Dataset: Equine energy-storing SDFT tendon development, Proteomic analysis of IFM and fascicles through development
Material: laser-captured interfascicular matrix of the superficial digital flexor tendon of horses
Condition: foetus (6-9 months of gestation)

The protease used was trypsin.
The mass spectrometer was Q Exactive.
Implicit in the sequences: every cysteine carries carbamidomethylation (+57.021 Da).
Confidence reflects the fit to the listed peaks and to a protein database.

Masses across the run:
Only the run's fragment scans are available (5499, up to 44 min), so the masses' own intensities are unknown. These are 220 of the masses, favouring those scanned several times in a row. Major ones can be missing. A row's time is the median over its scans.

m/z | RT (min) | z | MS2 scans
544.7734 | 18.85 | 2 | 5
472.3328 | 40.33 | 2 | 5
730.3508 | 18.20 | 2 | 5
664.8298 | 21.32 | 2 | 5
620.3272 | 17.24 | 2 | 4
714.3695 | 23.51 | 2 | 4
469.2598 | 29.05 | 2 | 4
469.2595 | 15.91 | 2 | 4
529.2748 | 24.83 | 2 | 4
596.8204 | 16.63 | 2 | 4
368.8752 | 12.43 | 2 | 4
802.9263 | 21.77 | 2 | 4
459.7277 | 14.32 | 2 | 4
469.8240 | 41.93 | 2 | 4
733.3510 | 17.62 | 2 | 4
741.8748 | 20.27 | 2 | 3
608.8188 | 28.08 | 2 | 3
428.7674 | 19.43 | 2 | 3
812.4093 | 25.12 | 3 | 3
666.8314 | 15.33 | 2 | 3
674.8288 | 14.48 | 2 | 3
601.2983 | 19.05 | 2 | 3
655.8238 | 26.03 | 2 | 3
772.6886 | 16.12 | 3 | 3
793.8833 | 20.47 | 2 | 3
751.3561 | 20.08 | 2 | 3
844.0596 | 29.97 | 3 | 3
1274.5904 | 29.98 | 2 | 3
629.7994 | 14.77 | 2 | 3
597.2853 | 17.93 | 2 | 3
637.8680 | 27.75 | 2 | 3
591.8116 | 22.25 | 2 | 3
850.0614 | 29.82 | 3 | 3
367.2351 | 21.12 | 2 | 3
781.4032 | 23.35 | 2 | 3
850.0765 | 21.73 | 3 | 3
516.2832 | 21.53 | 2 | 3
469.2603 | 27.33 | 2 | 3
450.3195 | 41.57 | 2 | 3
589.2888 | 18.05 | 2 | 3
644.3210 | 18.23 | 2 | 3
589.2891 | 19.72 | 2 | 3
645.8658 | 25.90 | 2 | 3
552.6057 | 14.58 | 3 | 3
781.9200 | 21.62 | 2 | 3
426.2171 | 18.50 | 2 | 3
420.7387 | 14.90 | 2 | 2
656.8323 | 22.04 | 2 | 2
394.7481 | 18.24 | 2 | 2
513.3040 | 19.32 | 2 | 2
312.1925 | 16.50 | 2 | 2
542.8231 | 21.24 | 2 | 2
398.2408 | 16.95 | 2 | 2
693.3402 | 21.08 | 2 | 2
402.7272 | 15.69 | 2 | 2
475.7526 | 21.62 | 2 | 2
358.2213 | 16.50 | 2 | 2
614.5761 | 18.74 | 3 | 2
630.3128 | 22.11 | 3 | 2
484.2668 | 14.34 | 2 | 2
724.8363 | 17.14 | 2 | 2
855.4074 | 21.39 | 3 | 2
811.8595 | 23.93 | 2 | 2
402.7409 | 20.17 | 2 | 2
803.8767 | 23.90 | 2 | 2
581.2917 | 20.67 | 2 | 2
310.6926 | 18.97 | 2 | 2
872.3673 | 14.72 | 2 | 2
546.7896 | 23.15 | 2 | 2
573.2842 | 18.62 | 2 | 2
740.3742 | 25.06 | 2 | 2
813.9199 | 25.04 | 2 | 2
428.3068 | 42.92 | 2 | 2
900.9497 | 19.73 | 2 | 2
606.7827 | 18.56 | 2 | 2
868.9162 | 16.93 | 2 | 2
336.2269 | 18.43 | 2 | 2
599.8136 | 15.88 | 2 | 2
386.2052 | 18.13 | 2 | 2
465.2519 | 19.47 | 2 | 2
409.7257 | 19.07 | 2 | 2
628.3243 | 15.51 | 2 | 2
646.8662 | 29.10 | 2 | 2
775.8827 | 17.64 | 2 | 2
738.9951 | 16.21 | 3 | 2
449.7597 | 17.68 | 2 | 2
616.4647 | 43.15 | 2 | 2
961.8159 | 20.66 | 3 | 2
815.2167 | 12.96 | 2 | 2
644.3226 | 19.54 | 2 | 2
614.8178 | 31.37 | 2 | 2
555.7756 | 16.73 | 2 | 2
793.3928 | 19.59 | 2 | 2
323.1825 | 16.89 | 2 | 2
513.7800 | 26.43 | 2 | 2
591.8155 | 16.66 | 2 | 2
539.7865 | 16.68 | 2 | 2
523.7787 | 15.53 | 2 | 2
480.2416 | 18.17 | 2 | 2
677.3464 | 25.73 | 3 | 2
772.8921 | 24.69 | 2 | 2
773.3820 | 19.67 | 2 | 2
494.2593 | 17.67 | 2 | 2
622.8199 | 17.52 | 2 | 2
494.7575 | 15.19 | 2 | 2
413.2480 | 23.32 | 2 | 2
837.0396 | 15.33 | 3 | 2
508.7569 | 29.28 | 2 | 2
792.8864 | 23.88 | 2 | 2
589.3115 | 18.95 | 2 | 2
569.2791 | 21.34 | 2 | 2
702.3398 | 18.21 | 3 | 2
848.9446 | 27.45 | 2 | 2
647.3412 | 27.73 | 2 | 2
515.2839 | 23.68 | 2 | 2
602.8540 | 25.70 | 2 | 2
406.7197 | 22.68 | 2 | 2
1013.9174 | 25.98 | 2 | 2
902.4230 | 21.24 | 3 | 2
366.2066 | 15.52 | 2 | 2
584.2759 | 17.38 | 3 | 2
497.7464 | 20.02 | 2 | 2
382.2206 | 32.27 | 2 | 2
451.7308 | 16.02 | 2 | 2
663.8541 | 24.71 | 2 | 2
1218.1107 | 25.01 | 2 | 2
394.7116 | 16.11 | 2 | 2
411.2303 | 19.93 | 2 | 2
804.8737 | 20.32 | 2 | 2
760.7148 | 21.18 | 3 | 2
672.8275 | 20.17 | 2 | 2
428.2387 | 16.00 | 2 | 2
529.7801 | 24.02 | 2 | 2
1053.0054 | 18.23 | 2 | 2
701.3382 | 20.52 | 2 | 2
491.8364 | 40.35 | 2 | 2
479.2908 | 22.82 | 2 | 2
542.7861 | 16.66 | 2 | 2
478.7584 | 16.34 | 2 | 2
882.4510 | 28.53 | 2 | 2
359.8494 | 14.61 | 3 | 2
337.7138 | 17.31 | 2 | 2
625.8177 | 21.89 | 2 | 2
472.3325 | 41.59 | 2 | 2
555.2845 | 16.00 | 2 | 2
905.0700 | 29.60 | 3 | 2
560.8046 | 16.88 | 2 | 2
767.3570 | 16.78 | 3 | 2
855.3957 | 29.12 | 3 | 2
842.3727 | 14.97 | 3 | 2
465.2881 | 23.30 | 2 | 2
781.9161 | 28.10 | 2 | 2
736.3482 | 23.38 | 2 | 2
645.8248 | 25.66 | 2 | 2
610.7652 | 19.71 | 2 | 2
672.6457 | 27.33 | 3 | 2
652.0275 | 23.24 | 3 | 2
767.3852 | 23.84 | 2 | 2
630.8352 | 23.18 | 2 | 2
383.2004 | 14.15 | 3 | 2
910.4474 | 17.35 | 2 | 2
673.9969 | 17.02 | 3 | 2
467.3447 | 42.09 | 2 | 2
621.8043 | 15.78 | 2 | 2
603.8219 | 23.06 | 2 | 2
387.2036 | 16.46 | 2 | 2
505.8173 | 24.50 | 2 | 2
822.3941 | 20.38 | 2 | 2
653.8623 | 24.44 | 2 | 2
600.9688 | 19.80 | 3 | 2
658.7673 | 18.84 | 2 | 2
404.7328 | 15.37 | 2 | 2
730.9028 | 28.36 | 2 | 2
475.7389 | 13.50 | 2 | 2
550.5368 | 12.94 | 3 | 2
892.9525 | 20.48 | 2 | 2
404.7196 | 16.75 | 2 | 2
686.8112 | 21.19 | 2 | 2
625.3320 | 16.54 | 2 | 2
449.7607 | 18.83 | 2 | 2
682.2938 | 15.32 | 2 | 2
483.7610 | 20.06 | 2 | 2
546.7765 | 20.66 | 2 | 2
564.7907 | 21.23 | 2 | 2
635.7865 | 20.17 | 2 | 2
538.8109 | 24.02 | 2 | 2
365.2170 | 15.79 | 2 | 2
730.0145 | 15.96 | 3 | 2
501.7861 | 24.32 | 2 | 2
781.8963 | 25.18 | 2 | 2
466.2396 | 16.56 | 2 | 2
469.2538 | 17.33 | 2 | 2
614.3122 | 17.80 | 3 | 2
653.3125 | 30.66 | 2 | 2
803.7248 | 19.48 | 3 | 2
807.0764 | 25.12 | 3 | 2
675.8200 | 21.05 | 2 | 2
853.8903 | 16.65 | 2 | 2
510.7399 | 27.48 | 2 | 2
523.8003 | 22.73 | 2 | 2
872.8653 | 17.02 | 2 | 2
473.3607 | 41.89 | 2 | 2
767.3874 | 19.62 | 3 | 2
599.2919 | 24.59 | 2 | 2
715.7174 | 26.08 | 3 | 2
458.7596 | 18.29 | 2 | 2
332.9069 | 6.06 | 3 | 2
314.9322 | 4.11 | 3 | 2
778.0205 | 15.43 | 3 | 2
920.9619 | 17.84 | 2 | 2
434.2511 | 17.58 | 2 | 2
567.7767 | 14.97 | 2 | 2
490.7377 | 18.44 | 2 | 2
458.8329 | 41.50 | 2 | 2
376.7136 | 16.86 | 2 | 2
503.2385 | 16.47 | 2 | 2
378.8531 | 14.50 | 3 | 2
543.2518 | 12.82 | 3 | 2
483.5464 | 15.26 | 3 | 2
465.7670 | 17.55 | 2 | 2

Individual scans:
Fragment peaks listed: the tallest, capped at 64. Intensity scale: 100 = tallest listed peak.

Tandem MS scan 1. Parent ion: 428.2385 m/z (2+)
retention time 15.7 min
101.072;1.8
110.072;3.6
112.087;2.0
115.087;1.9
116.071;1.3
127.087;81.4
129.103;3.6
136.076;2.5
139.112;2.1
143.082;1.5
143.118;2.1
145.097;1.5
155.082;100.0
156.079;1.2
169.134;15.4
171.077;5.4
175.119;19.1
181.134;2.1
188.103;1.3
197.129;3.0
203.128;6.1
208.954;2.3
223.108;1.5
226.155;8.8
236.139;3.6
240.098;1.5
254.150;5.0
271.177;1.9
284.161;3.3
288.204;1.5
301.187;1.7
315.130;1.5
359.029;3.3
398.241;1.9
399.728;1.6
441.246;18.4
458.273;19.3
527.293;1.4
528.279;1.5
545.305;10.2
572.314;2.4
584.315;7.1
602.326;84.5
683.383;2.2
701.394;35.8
Plausible peptides: {"GPVGSP(+15.99)GLR": "75%", "anything else": "25%"}
Explained peaks: Imm-R-NH3 112.087, a2 127.087, int P(+15.99)G-CO 143.082, b2 155.082, int PV-CO 169.134, int P(+15.99)G 171.077, y1 175.119, int PV 197.129, a3 226.155, b3-H2O 236.139, b3 254.150, y2-NH3 271.177, int P(+15.99)GL 284.161, y2 288.204, int GSP(+15.99)G 315.130, y8++ 399.728, y4-NH3 441.246, y4 458.273, y5-H2O 527.293, y5-NH3 528.279, y5 545.305, y6-H2O 584.315, y6 602.326, y7-H2O 683.383, y7 701.394

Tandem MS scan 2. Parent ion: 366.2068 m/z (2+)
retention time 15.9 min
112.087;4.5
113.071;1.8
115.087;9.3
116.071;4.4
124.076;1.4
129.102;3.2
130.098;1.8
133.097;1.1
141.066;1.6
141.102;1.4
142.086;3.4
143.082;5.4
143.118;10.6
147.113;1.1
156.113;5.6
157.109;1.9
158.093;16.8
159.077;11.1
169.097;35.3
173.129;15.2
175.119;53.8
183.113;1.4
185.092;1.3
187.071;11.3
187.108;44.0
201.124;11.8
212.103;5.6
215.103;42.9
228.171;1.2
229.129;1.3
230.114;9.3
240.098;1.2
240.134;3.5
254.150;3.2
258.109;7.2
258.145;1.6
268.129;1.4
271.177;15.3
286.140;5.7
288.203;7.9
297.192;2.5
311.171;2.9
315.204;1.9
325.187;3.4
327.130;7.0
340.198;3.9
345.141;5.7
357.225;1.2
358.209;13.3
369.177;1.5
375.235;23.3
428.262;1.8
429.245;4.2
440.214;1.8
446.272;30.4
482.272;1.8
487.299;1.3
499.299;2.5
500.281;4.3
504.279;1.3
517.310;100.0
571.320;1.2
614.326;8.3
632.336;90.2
Plausible peptides: {"VDAASLR": "99%"}
Explained peaks: Imm-R-NH3 112.087, int AA-CO 115.087, int AS-H2O 141.066, int AA 143.082, y1-H2O 157.109, y1-NH3 158.093, int AS 159.077, int SL-CO 173.129, y1 175.119, int SL-H2O 183.113, int DA 187.071, a2 187.108, int SL 201.124, int AAS-H2O 212.103, b2 215.103, int AAS 230.114, int DAA 258.109, a3 258.145, b3-H2O 268.129, y2-NH3 271.177, b3 286.140, y2 288.203, int DAAS 345.141, y3-H2O 357.225, y3-NH3 358.209, y3 375.235, y4-H2O 428.262, y4-NH3 429.245, y4 446.272, y5-H2O 499.299, y5-NH3 500.281, y5 517.310, y6-H2O 614.326, y6 632.336

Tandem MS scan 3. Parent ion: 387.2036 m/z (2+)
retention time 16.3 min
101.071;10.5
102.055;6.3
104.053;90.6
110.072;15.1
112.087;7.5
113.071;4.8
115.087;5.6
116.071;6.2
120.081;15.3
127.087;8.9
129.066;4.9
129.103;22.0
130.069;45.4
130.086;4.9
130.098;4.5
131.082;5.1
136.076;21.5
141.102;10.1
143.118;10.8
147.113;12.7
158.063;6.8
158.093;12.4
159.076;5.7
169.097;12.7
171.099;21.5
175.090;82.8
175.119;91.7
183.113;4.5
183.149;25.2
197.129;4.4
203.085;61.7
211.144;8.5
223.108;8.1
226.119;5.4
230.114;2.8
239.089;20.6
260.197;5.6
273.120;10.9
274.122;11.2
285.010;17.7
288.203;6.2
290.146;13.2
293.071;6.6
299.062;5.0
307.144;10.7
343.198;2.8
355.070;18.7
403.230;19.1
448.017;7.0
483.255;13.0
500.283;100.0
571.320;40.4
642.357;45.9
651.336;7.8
Plausible peptides: {"MAAPIDR": "99%"}
Explained peaks: Imm-M 104.053, Imm-R-NH3 112.087, int AP-CO 141.102, y1-NH3 158.093, int AP 169.097, a2 175.090, y1 175.119, int PI-CO 183.149, b2 203.085, int PI 211.144, y2-NH3 273.120, b3 274.122, y2 290.146, y3 403.230, y4-NH3 483.255, y4 500.283, y5 571.320, y6 642.357

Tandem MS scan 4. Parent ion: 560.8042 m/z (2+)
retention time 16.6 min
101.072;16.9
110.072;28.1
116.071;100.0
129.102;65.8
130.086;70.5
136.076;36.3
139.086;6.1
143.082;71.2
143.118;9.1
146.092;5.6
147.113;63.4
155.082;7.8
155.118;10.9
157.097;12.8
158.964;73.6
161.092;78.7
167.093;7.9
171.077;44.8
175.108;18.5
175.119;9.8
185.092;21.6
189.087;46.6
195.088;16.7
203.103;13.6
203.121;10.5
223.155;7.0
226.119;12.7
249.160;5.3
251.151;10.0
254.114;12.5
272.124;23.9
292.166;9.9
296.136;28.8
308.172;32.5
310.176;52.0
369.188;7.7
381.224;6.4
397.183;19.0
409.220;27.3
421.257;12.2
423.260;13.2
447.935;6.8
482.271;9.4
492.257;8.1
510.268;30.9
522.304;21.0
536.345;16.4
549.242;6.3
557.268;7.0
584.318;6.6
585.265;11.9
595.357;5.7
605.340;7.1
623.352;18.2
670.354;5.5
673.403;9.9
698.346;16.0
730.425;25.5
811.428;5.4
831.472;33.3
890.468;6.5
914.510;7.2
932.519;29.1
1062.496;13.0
Plausible peptides: {"STTTGHLIYK": "99%"}
Explained peaks: Imm-H 110.072, y1-H2O 129.102, y1-NH3 130.086, Imm-Y 136.076, y1 147.113, a2 161.092, int GH-CO 167.093, b2-H2O 171.077, int TT-CO 175.108, int TT-H2O 185.092, b2 189.087, int GH 195.088, int TT 203.103, int HL-CO 223.155, int HL 251.151, b3-H2O 272.124, y2-H2O 292.166, int TGH 296.136, int GHL 308.172, y2 310.176, int TTGH 397.183, int TGHL 409.220, int GHLI 421.257, y3 423.260, y4 536.345, a6 557.268, b6 585.265, a7 670.354, y5 673.403, b7 698.346, y6 730.425, b8 811.428, y7 831.472, y8-H2O 914.510, y8 932.519

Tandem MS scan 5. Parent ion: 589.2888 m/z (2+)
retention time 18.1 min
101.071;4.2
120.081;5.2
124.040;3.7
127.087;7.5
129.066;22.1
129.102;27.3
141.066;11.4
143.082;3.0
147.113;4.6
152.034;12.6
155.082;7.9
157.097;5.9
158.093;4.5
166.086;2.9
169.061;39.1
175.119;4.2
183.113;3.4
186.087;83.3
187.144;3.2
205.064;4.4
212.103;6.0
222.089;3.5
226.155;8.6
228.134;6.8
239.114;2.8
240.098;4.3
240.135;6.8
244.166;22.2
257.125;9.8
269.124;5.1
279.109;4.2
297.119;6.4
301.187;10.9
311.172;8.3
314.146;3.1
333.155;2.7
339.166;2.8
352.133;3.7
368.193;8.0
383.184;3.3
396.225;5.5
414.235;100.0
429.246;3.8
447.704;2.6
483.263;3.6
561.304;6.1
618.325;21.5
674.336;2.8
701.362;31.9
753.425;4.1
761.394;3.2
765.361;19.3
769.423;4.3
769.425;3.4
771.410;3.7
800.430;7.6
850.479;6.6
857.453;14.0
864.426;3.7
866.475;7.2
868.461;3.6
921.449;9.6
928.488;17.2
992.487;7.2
Plausible peptides: {"GQAGVM(+15.99)GFP(+15.99)GPK": "90%"}
Explained peaks: Imm-Q 101.071, Imm-F 120.081, int GP-CO 127.087, int AG 129.066, y1-H2O 129.102, y1 147.113, int GP 155.082, int GV 157.097, a2 158.093, b2-NH3 169.061, b2 186.087, int M(+15.99)G 205.064, y2-H2O 226.155, int AGV 228.134, b3-H2O 239.114, b3-NH3 240.098, y2 244.166, b3 257.125, b4-NH3 297.119, y3 301.187, b4 314.146, int M(+15.99)GF 352.133, y7++ 383.184, y4-H2O 396.225, y4 414.235, y5 561.304, y6 618.325, y7-CH4SO 701.362, y7 765.361, y8-CH4SO 800.430, y9-CH4SO 857.453, y8 864.426, y9 921.449, y10-CH4SO 928.488, y10 992.487

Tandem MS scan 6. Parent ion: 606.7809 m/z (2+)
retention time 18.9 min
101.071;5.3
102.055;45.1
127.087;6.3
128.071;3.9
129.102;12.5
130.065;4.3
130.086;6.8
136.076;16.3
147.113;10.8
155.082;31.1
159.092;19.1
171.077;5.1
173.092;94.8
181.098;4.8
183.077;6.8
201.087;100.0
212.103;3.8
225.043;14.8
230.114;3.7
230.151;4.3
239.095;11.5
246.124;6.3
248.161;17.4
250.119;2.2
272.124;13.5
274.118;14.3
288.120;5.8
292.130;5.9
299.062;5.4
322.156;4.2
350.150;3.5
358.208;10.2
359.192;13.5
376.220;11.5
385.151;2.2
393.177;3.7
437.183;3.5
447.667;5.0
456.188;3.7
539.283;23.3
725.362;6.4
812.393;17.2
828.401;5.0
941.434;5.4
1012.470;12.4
Plausible peptides: {"AEAESWYQTK": "99%"}
Explained peaks: Imm-Q 101.071, Imm-E 102.055, y1-H2O 129.102, y1-NH3 130.086, Imm-Y 136.076, y1 147.113, Imm-W 159.092, a2 173.092, b2-H2O 183.077, b2 201.087, int QT-H2O 212.103, int QT 230.114, y2-H2O 230.151, int SW-CO 246.124, y2 248.161, b3 272.124, int SW 274.118, int AES 288.120, int YQ 292.130, int WY-CO 322.156, int WY 350.150, y3-H2O 358.208, y3-NH3 359.192, y3 376.220, int YQT 393.177, int SWY 437.183, y4 539.283, y5 725.362, y6 812.393, y7 941.434, y8 1012.470

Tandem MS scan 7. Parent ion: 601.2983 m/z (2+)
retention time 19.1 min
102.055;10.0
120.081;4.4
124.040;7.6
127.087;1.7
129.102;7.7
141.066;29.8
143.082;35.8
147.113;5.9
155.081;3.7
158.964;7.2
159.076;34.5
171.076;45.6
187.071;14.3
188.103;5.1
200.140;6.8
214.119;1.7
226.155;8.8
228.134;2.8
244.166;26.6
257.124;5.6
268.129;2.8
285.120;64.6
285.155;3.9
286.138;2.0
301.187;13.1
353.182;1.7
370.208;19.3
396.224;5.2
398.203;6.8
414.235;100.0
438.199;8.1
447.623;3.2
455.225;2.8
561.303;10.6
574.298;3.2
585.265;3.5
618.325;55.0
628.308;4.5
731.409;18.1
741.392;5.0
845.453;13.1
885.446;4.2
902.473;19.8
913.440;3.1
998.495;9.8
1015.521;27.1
Plausible peptides: {"GEP(+15.99)GNIGFP(+15.99)GPK": "90%"}
Explained peaks: Imm-E 102.055, Imm-F 120.081, int GP-CO 127.087, y1-H2O 129.102, int P(+15.99)G-CO 143.082, y1 147.113, int GP 155.081, a2 159.076, int P(+15.99)G 171.076, b2 187.071, int NI-CO 200.140, y2-H2O 226.155, int NI 228.134, y2 244.166, int P(+15.99)GP 268.129, int P(+15.99)GN 285.120, int GNI 285.155, y3 301.187, y4-H2O 396.224, int P(+15.99)GNI 398.203, y4 414.235, int P(+15.99)GNIG 455.225, y5 561.303, y6 618.325, y7 731.409, y8 845.453, y9-NH3 885.446, y9 902.473, y10-NH3 998.495, y10 1015.521

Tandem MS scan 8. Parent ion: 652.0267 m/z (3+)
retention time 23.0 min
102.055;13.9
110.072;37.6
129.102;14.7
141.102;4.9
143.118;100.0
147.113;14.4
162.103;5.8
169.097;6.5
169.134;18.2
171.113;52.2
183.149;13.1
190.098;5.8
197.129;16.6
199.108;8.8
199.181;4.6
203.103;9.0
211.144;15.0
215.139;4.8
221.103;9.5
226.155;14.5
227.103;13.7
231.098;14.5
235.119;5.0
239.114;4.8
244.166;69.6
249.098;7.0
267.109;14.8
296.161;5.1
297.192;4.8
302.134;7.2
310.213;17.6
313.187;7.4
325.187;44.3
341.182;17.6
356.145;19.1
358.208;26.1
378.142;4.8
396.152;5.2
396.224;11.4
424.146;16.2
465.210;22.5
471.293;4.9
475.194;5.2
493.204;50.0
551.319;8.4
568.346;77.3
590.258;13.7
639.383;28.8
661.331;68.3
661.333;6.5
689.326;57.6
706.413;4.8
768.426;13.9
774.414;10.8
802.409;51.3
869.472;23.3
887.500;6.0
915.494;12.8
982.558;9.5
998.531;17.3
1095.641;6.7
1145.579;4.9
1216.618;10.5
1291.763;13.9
Plausible peptides: {"VAPEEHPVLLTEAPLNPK": "95%"}
Explained peaks: Imm-E 102.055, Imm-H 110.072, y1-H2O 129.102, int AP-CO 141.102, a2 143.118, y1 147.113, int AP 169.097, int PV-CO 169.134, b2 171.113, int PL-CO 183.149, int PV 197.129, int PE-CO 199.108, int TE-CO 203.103, int PL 211.144, int LT 215.139, y2-H2O 226.155, int PE 227.103, int TE 231.098, int HP 235.119, int EH-CO 239.114, y2 244.166, int EH-H2O 249.098, int EH 267.109, int TEA 302.134, int PVL 310.213, int PLN 325.187, y3-NH3 341.182, int PEE 356.145, y3 358.208, int EEH-H2O 378.142, int EEH 396.152, int APLN 396.224, y4 471.293, int PEEH 493.204, y5-NH3 551.319, y5 568.346, int PEEHP 590.258, y6 639.383, int PEEHPV 689.326, y7 768.426, y8 869.472, y9 982.558, y10 1095.641, y12 1291.763

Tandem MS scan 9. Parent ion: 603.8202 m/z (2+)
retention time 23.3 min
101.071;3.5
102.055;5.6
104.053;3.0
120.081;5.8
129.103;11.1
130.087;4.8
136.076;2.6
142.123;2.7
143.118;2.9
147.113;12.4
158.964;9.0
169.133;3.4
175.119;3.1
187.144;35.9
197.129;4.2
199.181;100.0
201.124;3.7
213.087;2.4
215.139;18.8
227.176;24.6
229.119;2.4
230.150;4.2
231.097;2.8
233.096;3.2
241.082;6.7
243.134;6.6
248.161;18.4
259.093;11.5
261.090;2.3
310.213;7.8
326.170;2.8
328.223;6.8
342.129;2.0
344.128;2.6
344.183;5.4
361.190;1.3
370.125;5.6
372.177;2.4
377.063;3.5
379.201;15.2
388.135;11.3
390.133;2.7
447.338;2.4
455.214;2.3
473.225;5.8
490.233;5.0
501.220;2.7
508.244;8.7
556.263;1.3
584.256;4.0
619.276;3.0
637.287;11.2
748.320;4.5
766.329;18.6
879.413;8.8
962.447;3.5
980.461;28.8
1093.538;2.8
Plausible peptides: {"LITLEEEMTK": "99%"}
Explained peaks: Imm-E 102.055, Imm-M 104.053, y1-H2O 129.103, y1-NH3 130.087, y1 147.113, int IT-CO 187.144, int IT-H2O 197.129, a2 199.181, int IT 215.139, b2 227.176, y2-H2O 230.150, int EE-CO 231.097, int MT 233.096, int EE-H2O 241.082, int LE 243.134, y2 248.161, int EE 259.093, int EM 261.090, b3-H2O 310.213, int TLE-H2O 326.170, b3 328.223, int TLE 344.183, y3-H2O 361.190, int EEE-H2O 370.125, int LEE 372.177, y3 379.201, int EEE 388.135, int EEM 390.133, int TLEE 473.225, y4-H2O 490.233, int LEEE 501.220, y4 508.244, y5-H2O 619.276, y5 637.287, y6-H2O 748.320, y6 766.329, y7 879.413, y8-H2O 962.447, y8 980.461, y9 1093.538

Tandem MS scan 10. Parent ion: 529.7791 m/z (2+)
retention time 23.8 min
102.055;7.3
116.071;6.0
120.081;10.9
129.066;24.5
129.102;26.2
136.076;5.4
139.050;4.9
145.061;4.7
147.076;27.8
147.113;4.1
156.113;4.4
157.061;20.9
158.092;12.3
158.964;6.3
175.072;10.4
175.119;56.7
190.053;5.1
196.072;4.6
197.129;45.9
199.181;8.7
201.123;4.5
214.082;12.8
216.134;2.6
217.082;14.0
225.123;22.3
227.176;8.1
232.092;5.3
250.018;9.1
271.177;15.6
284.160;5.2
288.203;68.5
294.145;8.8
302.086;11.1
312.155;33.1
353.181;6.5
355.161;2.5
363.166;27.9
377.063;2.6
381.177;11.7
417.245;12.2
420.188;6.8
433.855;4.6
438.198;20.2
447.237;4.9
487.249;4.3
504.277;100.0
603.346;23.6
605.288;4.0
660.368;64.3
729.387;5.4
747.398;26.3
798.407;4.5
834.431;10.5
Plausible peptides: {"(-17.03)-QLSSGVSEIR": "99%"}
Explained peaks: Imm-E 102.055, int SG 145.061, int SS-CO 147.076, int SS-H2O 157.061, y1-NH3 158.092, int SS 175.072, y1 175.119, a2 197.129, int LS 201.123, int SSG-H2O 214.082, int SE 217.082, b2 225.123, int SSG 232.092, y2-NH3 271.177, a3 284.160, y2 288.203, b3-H2O 294.145, b3 312.155, b4-H2O 381.177, y3 417.245, b5-H2O 438.198, y4-NH3 487.249, y4 504.277, y5 603.346, y6 660.368, y7-H2O 729.387, y7 747.398, y8 834.431

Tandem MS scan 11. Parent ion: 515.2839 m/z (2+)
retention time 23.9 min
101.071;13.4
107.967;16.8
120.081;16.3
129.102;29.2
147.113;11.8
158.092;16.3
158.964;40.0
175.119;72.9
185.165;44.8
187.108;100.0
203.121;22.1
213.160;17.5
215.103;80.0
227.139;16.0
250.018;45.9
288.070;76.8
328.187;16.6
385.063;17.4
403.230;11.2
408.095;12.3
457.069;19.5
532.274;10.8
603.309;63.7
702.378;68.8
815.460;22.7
Plausible peptides: {"DVIVAELDR": "99%"}
Explained peaks: y1-NH3 158.092, y1 175.119, int VI-CO 185.165, a2 187.108, int VI 213.160, b2 215.103, b3 328.187, y3 403.230, y4 532.274, y5 603.309, y6 702.378, y7 815.460

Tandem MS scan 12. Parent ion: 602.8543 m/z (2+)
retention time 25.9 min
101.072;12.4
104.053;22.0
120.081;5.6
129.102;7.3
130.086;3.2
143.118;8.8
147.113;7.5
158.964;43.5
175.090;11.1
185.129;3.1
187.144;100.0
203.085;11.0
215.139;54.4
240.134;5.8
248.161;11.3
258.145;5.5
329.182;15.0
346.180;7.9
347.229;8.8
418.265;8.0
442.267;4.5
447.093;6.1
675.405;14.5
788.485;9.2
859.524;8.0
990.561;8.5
Plausible peptides: {"TLMALGSLAVTK": "99%"}
Explained peaks: Imm-M 104.053, y1-H2O 129.102, y1-NH3 130.086, y1 147.113, int MA-CO 175.090, int AL 185.129, a2 187.144, int MA 203.085, b2 215.139, int LGS-H2O 240.134, y2 248.161, int LGS 258.145, int ALGS 329.182, b3 346.180, y3 347.229, y4 418.265, y7 675.405, y8 788.485, y9 859.524, y10 990.561

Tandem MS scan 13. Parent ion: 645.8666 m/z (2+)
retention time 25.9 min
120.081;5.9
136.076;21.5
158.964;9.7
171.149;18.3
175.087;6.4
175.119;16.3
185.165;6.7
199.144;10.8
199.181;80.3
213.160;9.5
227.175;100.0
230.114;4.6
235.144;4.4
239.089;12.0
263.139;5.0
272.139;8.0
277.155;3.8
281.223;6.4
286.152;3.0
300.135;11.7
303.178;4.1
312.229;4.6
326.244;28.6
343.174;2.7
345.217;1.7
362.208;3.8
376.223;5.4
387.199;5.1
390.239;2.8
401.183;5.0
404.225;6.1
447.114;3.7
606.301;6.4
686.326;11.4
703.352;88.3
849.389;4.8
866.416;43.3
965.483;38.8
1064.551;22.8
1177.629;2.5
Plausible peptides: {"LIVHQRMHTR": "90%"}
Explained peaks: y1 175.119, int IV-CO 185.165, a2 199.181, int IV 213.160, b2 227.175, b3 326.244, y7 965.483, y8 1064.551, y9 1177.629

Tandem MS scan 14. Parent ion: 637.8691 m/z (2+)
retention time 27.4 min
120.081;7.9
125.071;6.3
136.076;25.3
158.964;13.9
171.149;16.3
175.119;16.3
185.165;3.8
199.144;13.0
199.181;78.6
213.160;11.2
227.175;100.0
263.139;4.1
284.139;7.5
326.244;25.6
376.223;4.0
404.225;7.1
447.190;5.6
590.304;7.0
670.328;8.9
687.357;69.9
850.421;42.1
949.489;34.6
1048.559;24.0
Plausible peptides: {"LLVVYPWTQR": "99%"}
Explained peaks: Imm-Y 136.076, int VV-CO 171.149, y1 175.119, int LV-CO 185.165, int VV 199.144, a2 199.181, int LV 213.160, b2 227.175, int VY 263.139, int PW 284.139, b3 326.244, y3 404.225, y4 590.304, y5-NH3 670.328, y5 687.357, y6 850.421, y7 949.489, y8 1048.559

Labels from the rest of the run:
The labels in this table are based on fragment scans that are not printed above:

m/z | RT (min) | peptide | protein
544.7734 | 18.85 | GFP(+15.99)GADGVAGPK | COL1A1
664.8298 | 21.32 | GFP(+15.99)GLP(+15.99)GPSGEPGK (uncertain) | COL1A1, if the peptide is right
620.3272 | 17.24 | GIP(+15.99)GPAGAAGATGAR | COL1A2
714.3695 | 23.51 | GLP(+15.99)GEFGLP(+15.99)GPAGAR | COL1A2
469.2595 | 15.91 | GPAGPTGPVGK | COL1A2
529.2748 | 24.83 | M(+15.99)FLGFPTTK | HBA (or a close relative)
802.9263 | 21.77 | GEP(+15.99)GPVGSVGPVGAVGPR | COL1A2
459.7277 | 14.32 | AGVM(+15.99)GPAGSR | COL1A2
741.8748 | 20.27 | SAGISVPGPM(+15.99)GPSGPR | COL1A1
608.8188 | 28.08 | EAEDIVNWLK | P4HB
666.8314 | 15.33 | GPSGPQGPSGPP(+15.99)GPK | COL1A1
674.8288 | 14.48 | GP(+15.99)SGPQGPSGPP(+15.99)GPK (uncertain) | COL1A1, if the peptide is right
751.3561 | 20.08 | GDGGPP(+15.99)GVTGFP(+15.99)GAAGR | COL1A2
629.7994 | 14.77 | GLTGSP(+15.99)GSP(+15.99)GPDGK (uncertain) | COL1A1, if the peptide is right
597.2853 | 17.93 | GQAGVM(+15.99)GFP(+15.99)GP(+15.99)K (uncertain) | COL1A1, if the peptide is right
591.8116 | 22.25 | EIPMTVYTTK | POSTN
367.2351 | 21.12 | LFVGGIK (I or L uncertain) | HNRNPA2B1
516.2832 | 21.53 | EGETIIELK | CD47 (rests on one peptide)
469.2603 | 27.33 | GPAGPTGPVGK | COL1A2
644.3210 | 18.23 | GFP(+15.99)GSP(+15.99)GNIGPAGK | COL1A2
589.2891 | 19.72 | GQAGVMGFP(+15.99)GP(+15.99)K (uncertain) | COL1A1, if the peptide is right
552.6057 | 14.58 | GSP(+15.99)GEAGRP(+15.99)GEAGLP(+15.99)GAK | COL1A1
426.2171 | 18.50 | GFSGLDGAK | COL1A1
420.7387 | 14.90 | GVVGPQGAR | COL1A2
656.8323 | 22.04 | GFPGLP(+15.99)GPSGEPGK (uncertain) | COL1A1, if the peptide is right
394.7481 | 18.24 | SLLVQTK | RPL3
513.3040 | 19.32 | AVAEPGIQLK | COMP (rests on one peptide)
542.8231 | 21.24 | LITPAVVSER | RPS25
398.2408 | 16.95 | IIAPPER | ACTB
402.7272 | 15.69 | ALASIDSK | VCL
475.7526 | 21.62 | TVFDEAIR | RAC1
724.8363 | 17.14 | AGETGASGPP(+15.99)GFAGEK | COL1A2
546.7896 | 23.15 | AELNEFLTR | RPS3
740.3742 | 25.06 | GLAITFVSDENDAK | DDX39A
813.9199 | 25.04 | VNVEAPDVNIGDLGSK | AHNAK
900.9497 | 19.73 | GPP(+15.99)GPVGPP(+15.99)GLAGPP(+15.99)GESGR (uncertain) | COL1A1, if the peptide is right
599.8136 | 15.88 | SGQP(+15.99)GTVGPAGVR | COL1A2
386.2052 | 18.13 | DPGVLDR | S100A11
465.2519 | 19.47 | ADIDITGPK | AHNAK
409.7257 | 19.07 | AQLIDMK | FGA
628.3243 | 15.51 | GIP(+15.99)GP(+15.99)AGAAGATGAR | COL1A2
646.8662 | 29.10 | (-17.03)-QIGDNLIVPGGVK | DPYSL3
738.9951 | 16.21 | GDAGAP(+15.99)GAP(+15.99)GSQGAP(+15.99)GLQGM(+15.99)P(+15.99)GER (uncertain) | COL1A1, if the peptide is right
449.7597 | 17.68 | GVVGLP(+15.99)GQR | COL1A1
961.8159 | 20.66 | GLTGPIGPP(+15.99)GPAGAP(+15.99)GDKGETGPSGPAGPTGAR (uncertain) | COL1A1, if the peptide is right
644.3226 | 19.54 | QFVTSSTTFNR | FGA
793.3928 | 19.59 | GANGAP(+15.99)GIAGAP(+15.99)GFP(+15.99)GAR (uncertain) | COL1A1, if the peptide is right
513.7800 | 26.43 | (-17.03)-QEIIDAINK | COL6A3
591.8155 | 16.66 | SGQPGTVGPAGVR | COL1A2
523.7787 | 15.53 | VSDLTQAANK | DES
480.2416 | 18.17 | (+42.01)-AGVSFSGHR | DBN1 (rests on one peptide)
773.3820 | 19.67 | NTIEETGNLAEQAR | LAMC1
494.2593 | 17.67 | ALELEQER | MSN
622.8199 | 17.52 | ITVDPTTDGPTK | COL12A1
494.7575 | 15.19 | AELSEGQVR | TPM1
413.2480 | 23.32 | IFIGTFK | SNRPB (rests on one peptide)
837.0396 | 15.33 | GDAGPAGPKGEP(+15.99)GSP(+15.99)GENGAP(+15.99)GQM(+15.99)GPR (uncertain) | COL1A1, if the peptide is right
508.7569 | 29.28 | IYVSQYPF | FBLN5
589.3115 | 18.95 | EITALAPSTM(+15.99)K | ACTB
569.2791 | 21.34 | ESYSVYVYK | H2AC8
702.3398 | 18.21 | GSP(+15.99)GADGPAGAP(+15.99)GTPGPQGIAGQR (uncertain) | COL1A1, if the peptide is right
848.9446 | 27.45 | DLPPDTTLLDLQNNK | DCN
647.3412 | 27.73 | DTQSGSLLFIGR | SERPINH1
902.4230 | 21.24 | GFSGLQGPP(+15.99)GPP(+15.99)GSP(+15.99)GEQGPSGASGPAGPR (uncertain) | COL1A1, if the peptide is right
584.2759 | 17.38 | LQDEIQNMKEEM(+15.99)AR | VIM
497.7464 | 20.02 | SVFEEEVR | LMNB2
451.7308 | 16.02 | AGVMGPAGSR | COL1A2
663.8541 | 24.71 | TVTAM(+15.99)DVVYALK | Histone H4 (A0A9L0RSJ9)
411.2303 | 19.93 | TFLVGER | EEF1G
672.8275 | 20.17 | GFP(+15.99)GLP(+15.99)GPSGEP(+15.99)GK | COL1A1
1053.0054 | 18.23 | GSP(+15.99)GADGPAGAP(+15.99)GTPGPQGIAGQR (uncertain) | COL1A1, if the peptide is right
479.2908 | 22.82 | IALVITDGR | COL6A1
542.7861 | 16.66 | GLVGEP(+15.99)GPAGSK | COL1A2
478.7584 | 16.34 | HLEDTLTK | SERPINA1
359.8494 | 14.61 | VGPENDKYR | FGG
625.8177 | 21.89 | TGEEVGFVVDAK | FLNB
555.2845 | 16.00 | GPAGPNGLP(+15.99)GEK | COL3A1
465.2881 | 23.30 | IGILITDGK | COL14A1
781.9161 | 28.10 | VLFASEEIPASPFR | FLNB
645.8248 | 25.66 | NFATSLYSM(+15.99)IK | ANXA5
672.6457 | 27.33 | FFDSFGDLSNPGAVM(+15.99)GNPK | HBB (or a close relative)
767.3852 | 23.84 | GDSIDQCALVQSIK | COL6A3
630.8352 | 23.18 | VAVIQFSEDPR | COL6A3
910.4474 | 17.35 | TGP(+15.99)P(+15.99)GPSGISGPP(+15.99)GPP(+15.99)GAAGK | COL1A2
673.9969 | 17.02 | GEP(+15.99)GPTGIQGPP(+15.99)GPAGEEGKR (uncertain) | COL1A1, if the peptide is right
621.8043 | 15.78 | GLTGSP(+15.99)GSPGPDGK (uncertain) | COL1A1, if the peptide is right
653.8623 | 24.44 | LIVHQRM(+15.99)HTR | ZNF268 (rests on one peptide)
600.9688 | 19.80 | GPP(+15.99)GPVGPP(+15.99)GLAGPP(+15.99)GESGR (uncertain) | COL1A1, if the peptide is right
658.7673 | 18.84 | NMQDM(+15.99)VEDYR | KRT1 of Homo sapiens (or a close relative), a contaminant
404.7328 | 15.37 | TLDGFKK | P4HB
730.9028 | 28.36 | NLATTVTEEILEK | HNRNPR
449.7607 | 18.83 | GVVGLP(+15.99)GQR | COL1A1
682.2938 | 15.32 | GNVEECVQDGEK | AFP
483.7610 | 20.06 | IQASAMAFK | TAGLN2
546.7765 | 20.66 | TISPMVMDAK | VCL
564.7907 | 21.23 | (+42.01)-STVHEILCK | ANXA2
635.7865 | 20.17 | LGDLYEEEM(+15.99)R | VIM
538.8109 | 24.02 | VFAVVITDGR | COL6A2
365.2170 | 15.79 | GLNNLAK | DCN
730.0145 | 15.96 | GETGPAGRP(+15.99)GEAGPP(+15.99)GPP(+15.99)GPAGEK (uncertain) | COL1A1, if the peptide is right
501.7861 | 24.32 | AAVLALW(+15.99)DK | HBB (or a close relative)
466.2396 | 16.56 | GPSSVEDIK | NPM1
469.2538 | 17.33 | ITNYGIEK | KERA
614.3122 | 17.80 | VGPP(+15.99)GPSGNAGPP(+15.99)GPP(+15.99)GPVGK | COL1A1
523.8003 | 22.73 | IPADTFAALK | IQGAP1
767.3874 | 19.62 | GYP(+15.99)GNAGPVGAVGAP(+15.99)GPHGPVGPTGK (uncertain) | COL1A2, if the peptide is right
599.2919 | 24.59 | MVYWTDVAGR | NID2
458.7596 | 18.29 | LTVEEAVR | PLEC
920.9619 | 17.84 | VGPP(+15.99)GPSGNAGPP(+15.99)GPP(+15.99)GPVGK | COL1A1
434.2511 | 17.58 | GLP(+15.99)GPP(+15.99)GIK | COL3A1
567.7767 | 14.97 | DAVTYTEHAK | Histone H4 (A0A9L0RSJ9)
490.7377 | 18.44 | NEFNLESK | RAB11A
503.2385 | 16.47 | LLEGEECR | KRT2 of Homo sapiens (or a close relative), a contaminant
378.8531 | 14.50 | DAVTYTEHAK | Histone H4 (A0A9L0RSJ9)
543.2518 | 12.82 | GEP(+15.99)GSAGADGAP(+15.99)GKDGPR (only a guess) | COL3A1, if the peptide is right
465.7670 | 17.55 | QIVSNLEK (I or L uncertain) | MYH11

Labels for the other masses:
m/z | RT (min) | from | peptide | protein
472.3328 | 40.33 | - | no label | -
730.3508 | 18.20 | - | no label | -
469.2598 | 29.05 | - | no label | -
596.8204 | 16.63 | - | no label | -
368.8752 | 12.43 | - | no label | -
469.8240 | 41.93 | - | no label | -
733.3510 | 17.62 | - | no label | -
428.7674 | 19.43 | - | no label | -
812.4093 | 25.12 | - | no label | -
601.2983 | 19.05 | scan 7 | GEP(+15.99)GNIGFP(+15.99)GPK | COL1A2
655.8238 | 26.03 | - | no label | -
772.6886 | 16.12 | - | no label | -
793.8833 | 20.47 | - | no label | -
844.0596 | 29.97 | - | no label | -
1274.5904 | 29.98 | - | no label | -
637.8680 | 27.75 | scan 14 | LLVVYPWTQR | HBB (or a close relative)
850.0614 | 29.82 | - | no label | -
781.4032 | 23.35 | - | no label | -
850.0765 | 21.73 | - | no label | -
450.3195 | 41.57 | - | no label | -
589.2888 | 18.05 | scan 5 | GQAGVM(+15.99)GFP(+15.99)GPK | COL1A1
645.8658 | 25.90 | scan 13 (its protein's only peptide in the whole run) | LIVHQRMHTR | ZNF268 (rests on one peptide)
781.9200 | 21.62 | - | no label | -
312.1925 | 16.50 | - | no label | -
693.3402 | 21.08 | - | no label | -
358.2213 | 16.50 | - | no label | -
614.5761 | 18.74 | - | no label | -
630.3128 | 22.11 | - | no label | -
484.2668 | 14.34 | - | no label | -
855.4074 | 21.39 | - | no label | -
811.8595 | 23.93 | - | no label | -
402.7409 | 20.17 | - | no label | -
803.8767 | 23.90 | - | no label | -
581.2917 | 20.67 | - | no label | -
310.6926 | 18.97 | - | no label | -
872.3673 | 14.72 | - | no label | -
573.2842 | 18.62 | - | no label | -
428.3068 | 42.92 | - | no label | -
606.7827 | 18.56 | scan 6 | AEAESWYQTK | KRT6A of Homo sapiens (or a close relative), a contaminant
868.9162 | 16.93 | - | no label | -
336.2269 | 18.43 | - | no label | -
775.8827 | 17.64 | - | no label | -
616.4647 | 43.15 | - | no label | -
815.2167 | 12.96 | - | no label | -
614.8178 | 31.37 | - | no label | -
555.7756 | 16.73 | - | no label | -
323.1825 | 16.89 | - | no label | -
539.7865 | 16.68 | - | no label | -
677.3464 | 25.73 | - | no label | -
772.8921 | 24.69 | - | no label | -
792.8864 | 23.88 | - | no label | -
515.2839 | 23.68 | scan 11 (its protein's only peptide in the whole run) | DVIVAELDR | COPE (rests on one peptide)
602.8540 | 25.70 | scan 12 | TLMALGSLAVTK | SIDT2
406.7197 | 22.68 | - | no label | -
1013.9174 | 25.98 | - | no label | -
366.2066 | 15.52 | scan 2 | VDAASLR | DCN
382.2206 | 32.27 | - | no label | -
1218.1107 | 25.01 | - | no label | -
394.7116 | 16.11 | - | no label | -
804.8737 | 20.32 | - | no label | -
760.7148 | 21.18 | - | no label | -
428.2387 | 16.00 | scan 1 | GPVGSP(+15.99)GLR (uncertain) | COL4A2, if the peptide is right
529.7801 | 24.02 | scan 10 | (-17.03)-QLSSGVSEIR | HSPB1
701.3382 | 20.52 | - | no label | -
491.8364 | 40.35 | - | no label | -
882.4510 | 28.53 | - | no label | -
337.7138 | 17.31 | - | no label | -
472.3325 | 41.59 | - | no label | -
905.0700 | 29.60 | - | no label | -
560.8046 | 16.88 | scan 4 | STTTGHLIYK | EEF1A1
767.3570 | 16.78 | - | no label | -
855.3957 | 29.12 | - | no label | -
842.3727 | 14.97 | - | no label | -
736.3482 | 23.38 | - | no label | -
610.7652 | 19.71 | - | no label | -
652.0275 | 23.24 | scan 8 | VAPEEHPVLLTEAPLNPK | ACTB
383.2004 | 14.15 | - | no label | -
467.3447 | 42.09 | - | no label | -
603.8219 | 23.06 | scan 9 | LITLEEEMTK | P4HB
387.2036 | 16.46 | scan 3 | MAAPIDR | HNRNPM
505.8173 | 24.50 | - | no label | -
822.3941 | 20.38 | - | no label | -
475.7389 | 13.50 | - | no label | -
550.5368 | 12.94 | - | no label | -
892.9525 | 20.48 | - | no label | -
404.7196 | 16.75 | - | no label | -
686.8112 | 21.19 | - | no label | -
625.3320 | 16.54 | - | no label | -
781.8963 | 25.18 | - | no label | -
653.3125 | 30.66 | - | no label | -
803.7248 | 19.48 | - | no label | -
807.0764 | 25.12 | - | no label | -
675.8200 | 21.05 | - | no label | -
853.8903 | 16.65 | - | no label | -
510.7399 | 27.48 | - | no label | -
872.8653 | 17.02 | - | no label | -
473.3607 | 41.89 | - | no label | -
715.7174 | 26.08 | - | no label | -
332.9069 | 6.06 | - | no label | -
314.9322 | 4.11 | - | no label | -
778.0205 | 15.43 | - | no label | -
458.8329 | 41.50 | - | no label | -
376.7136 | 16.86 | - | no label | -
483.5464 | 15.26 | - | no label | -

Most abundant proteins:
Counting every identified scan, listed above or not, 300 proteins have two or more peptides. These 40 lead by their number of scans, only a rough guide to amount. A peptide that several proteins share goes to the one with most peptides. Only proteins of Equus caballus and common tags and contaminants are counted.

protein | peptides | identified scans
Collagen type I alpha 1 chain (COL1A1, A0A9L0RB71) | 46 | 117
Collagen type I alpha 2 chain (COL1A2, F6RTI8) | 32 | 73
Collagen alpha-3(VI) chain (COL6A3, A0A5F5PTP6) | 54 | 64
Vimentin (VIM, F7B5C4) | 37 | 60
AHNAK nucleoprotein (AHNAK, A0A3Q2HJF2) | 54 | 56
Actin, cytoplasmic 1 (ACTB, P60708) | 26 | 50
Filamin A (FLNA, F7BH02) | 44 | 47
Myosin-9 (MYH9, F6X485) | 42 | 46
Albumin (ALB, P35747) | 36 | 43
Prelamin-A/C (LMNA, A0A9L0R6R8) | 35 | 41
Collagen alpha-1(XIV) chain (COL14A1, A0A9L0RD15) | 32 | 40
Keratin, type II cytoskeletal 1 (KRT1, P04264, Homo sapiens), a common contaminant | 29 | 39
Plectin (PLEC, A0A9L0RSR0) | 36 | 36
Trypsin (P00761, Sus scrofa), a common contaminant | 3 | 36
Collagen alpha-1(XII) chain (COL12A1, A0A3Q2HPX3) | 33 | 35
Alpha-fetoprotein (AFP, P49066) | 25 | 32
Collagen type III alpha 1 chain (COL3A1, A0A9L0T3T3) | 22 | 32
Fibrillin-1 (FBN1, F7CKI7) | 30 | 31
Annexin (ANXA2, A0A9L0RJG1) | 19 | 26
Serotransferrin (TF, P27425) | 21 | 24
Keratin, type I cytoskeletal 9 (KRT9, P35527, Homo sapiens), a common contaminant | 15 | 24
Keratin, type I cytoskeletal 10 (KRT10, P13645, Homo sapiens), a common contaminant | 19 | 23
Tubulin beta chain (TUBB, A0A3Q2HLJ4) | 16 | 23
Collagen alpha-2(VI) chain (COL6A2, A0A9L0T114) | 18 | 21
Basement membrane-specific heparan sulfate proteoglycan core protein (HSPG2, F7C0I7) | 19 | 20
Spectrin alpha chain, non-erythrocytic 1 (SPTAN1, F6UPM7) | 19 | 19
F-actin cross-linking protein (ACTN4, A0A3Q2I5S8) | 17 | 18
Fibronectin (FN1, Q28377) | 17 | 17
Vinculin (VCL, A0A9L0RX02) | 17 | 17
Annexin (ANXA6, F6W787) | 16 | 17
Hemoglobin subunit beta (HBB, P02062) | 9 | 17
Keratin, type I cytoskeletal 16 (KRT16, P08779, Homo sapiens), a common contaminant | 15 | 16
Protein disulfide-isomerase (P4HB, F7B821) | 12 | 16
Tropomyosin alpha-4 chain (TPM4, P02561) | 14 | 15
Heat shock cognate 71 kDa protein (HSPA8, A2Q0Z1) | 13 | 15
Decorin (DCN, O46542) | 11 | 15
Cytoskeleton associated protein 4 (CKAP4, F6VUR4) | 14 | 14
Keratin, type II cytoskeletal 6A (KRT6A, P02538, Homo sapiens), a common contaminant | 13 | 14
Myosin-10 (MYH10, A0A9L0SC87) | 13 | 14
Annexin A1 (ANXA1, Q8HZM6) | 12 | 14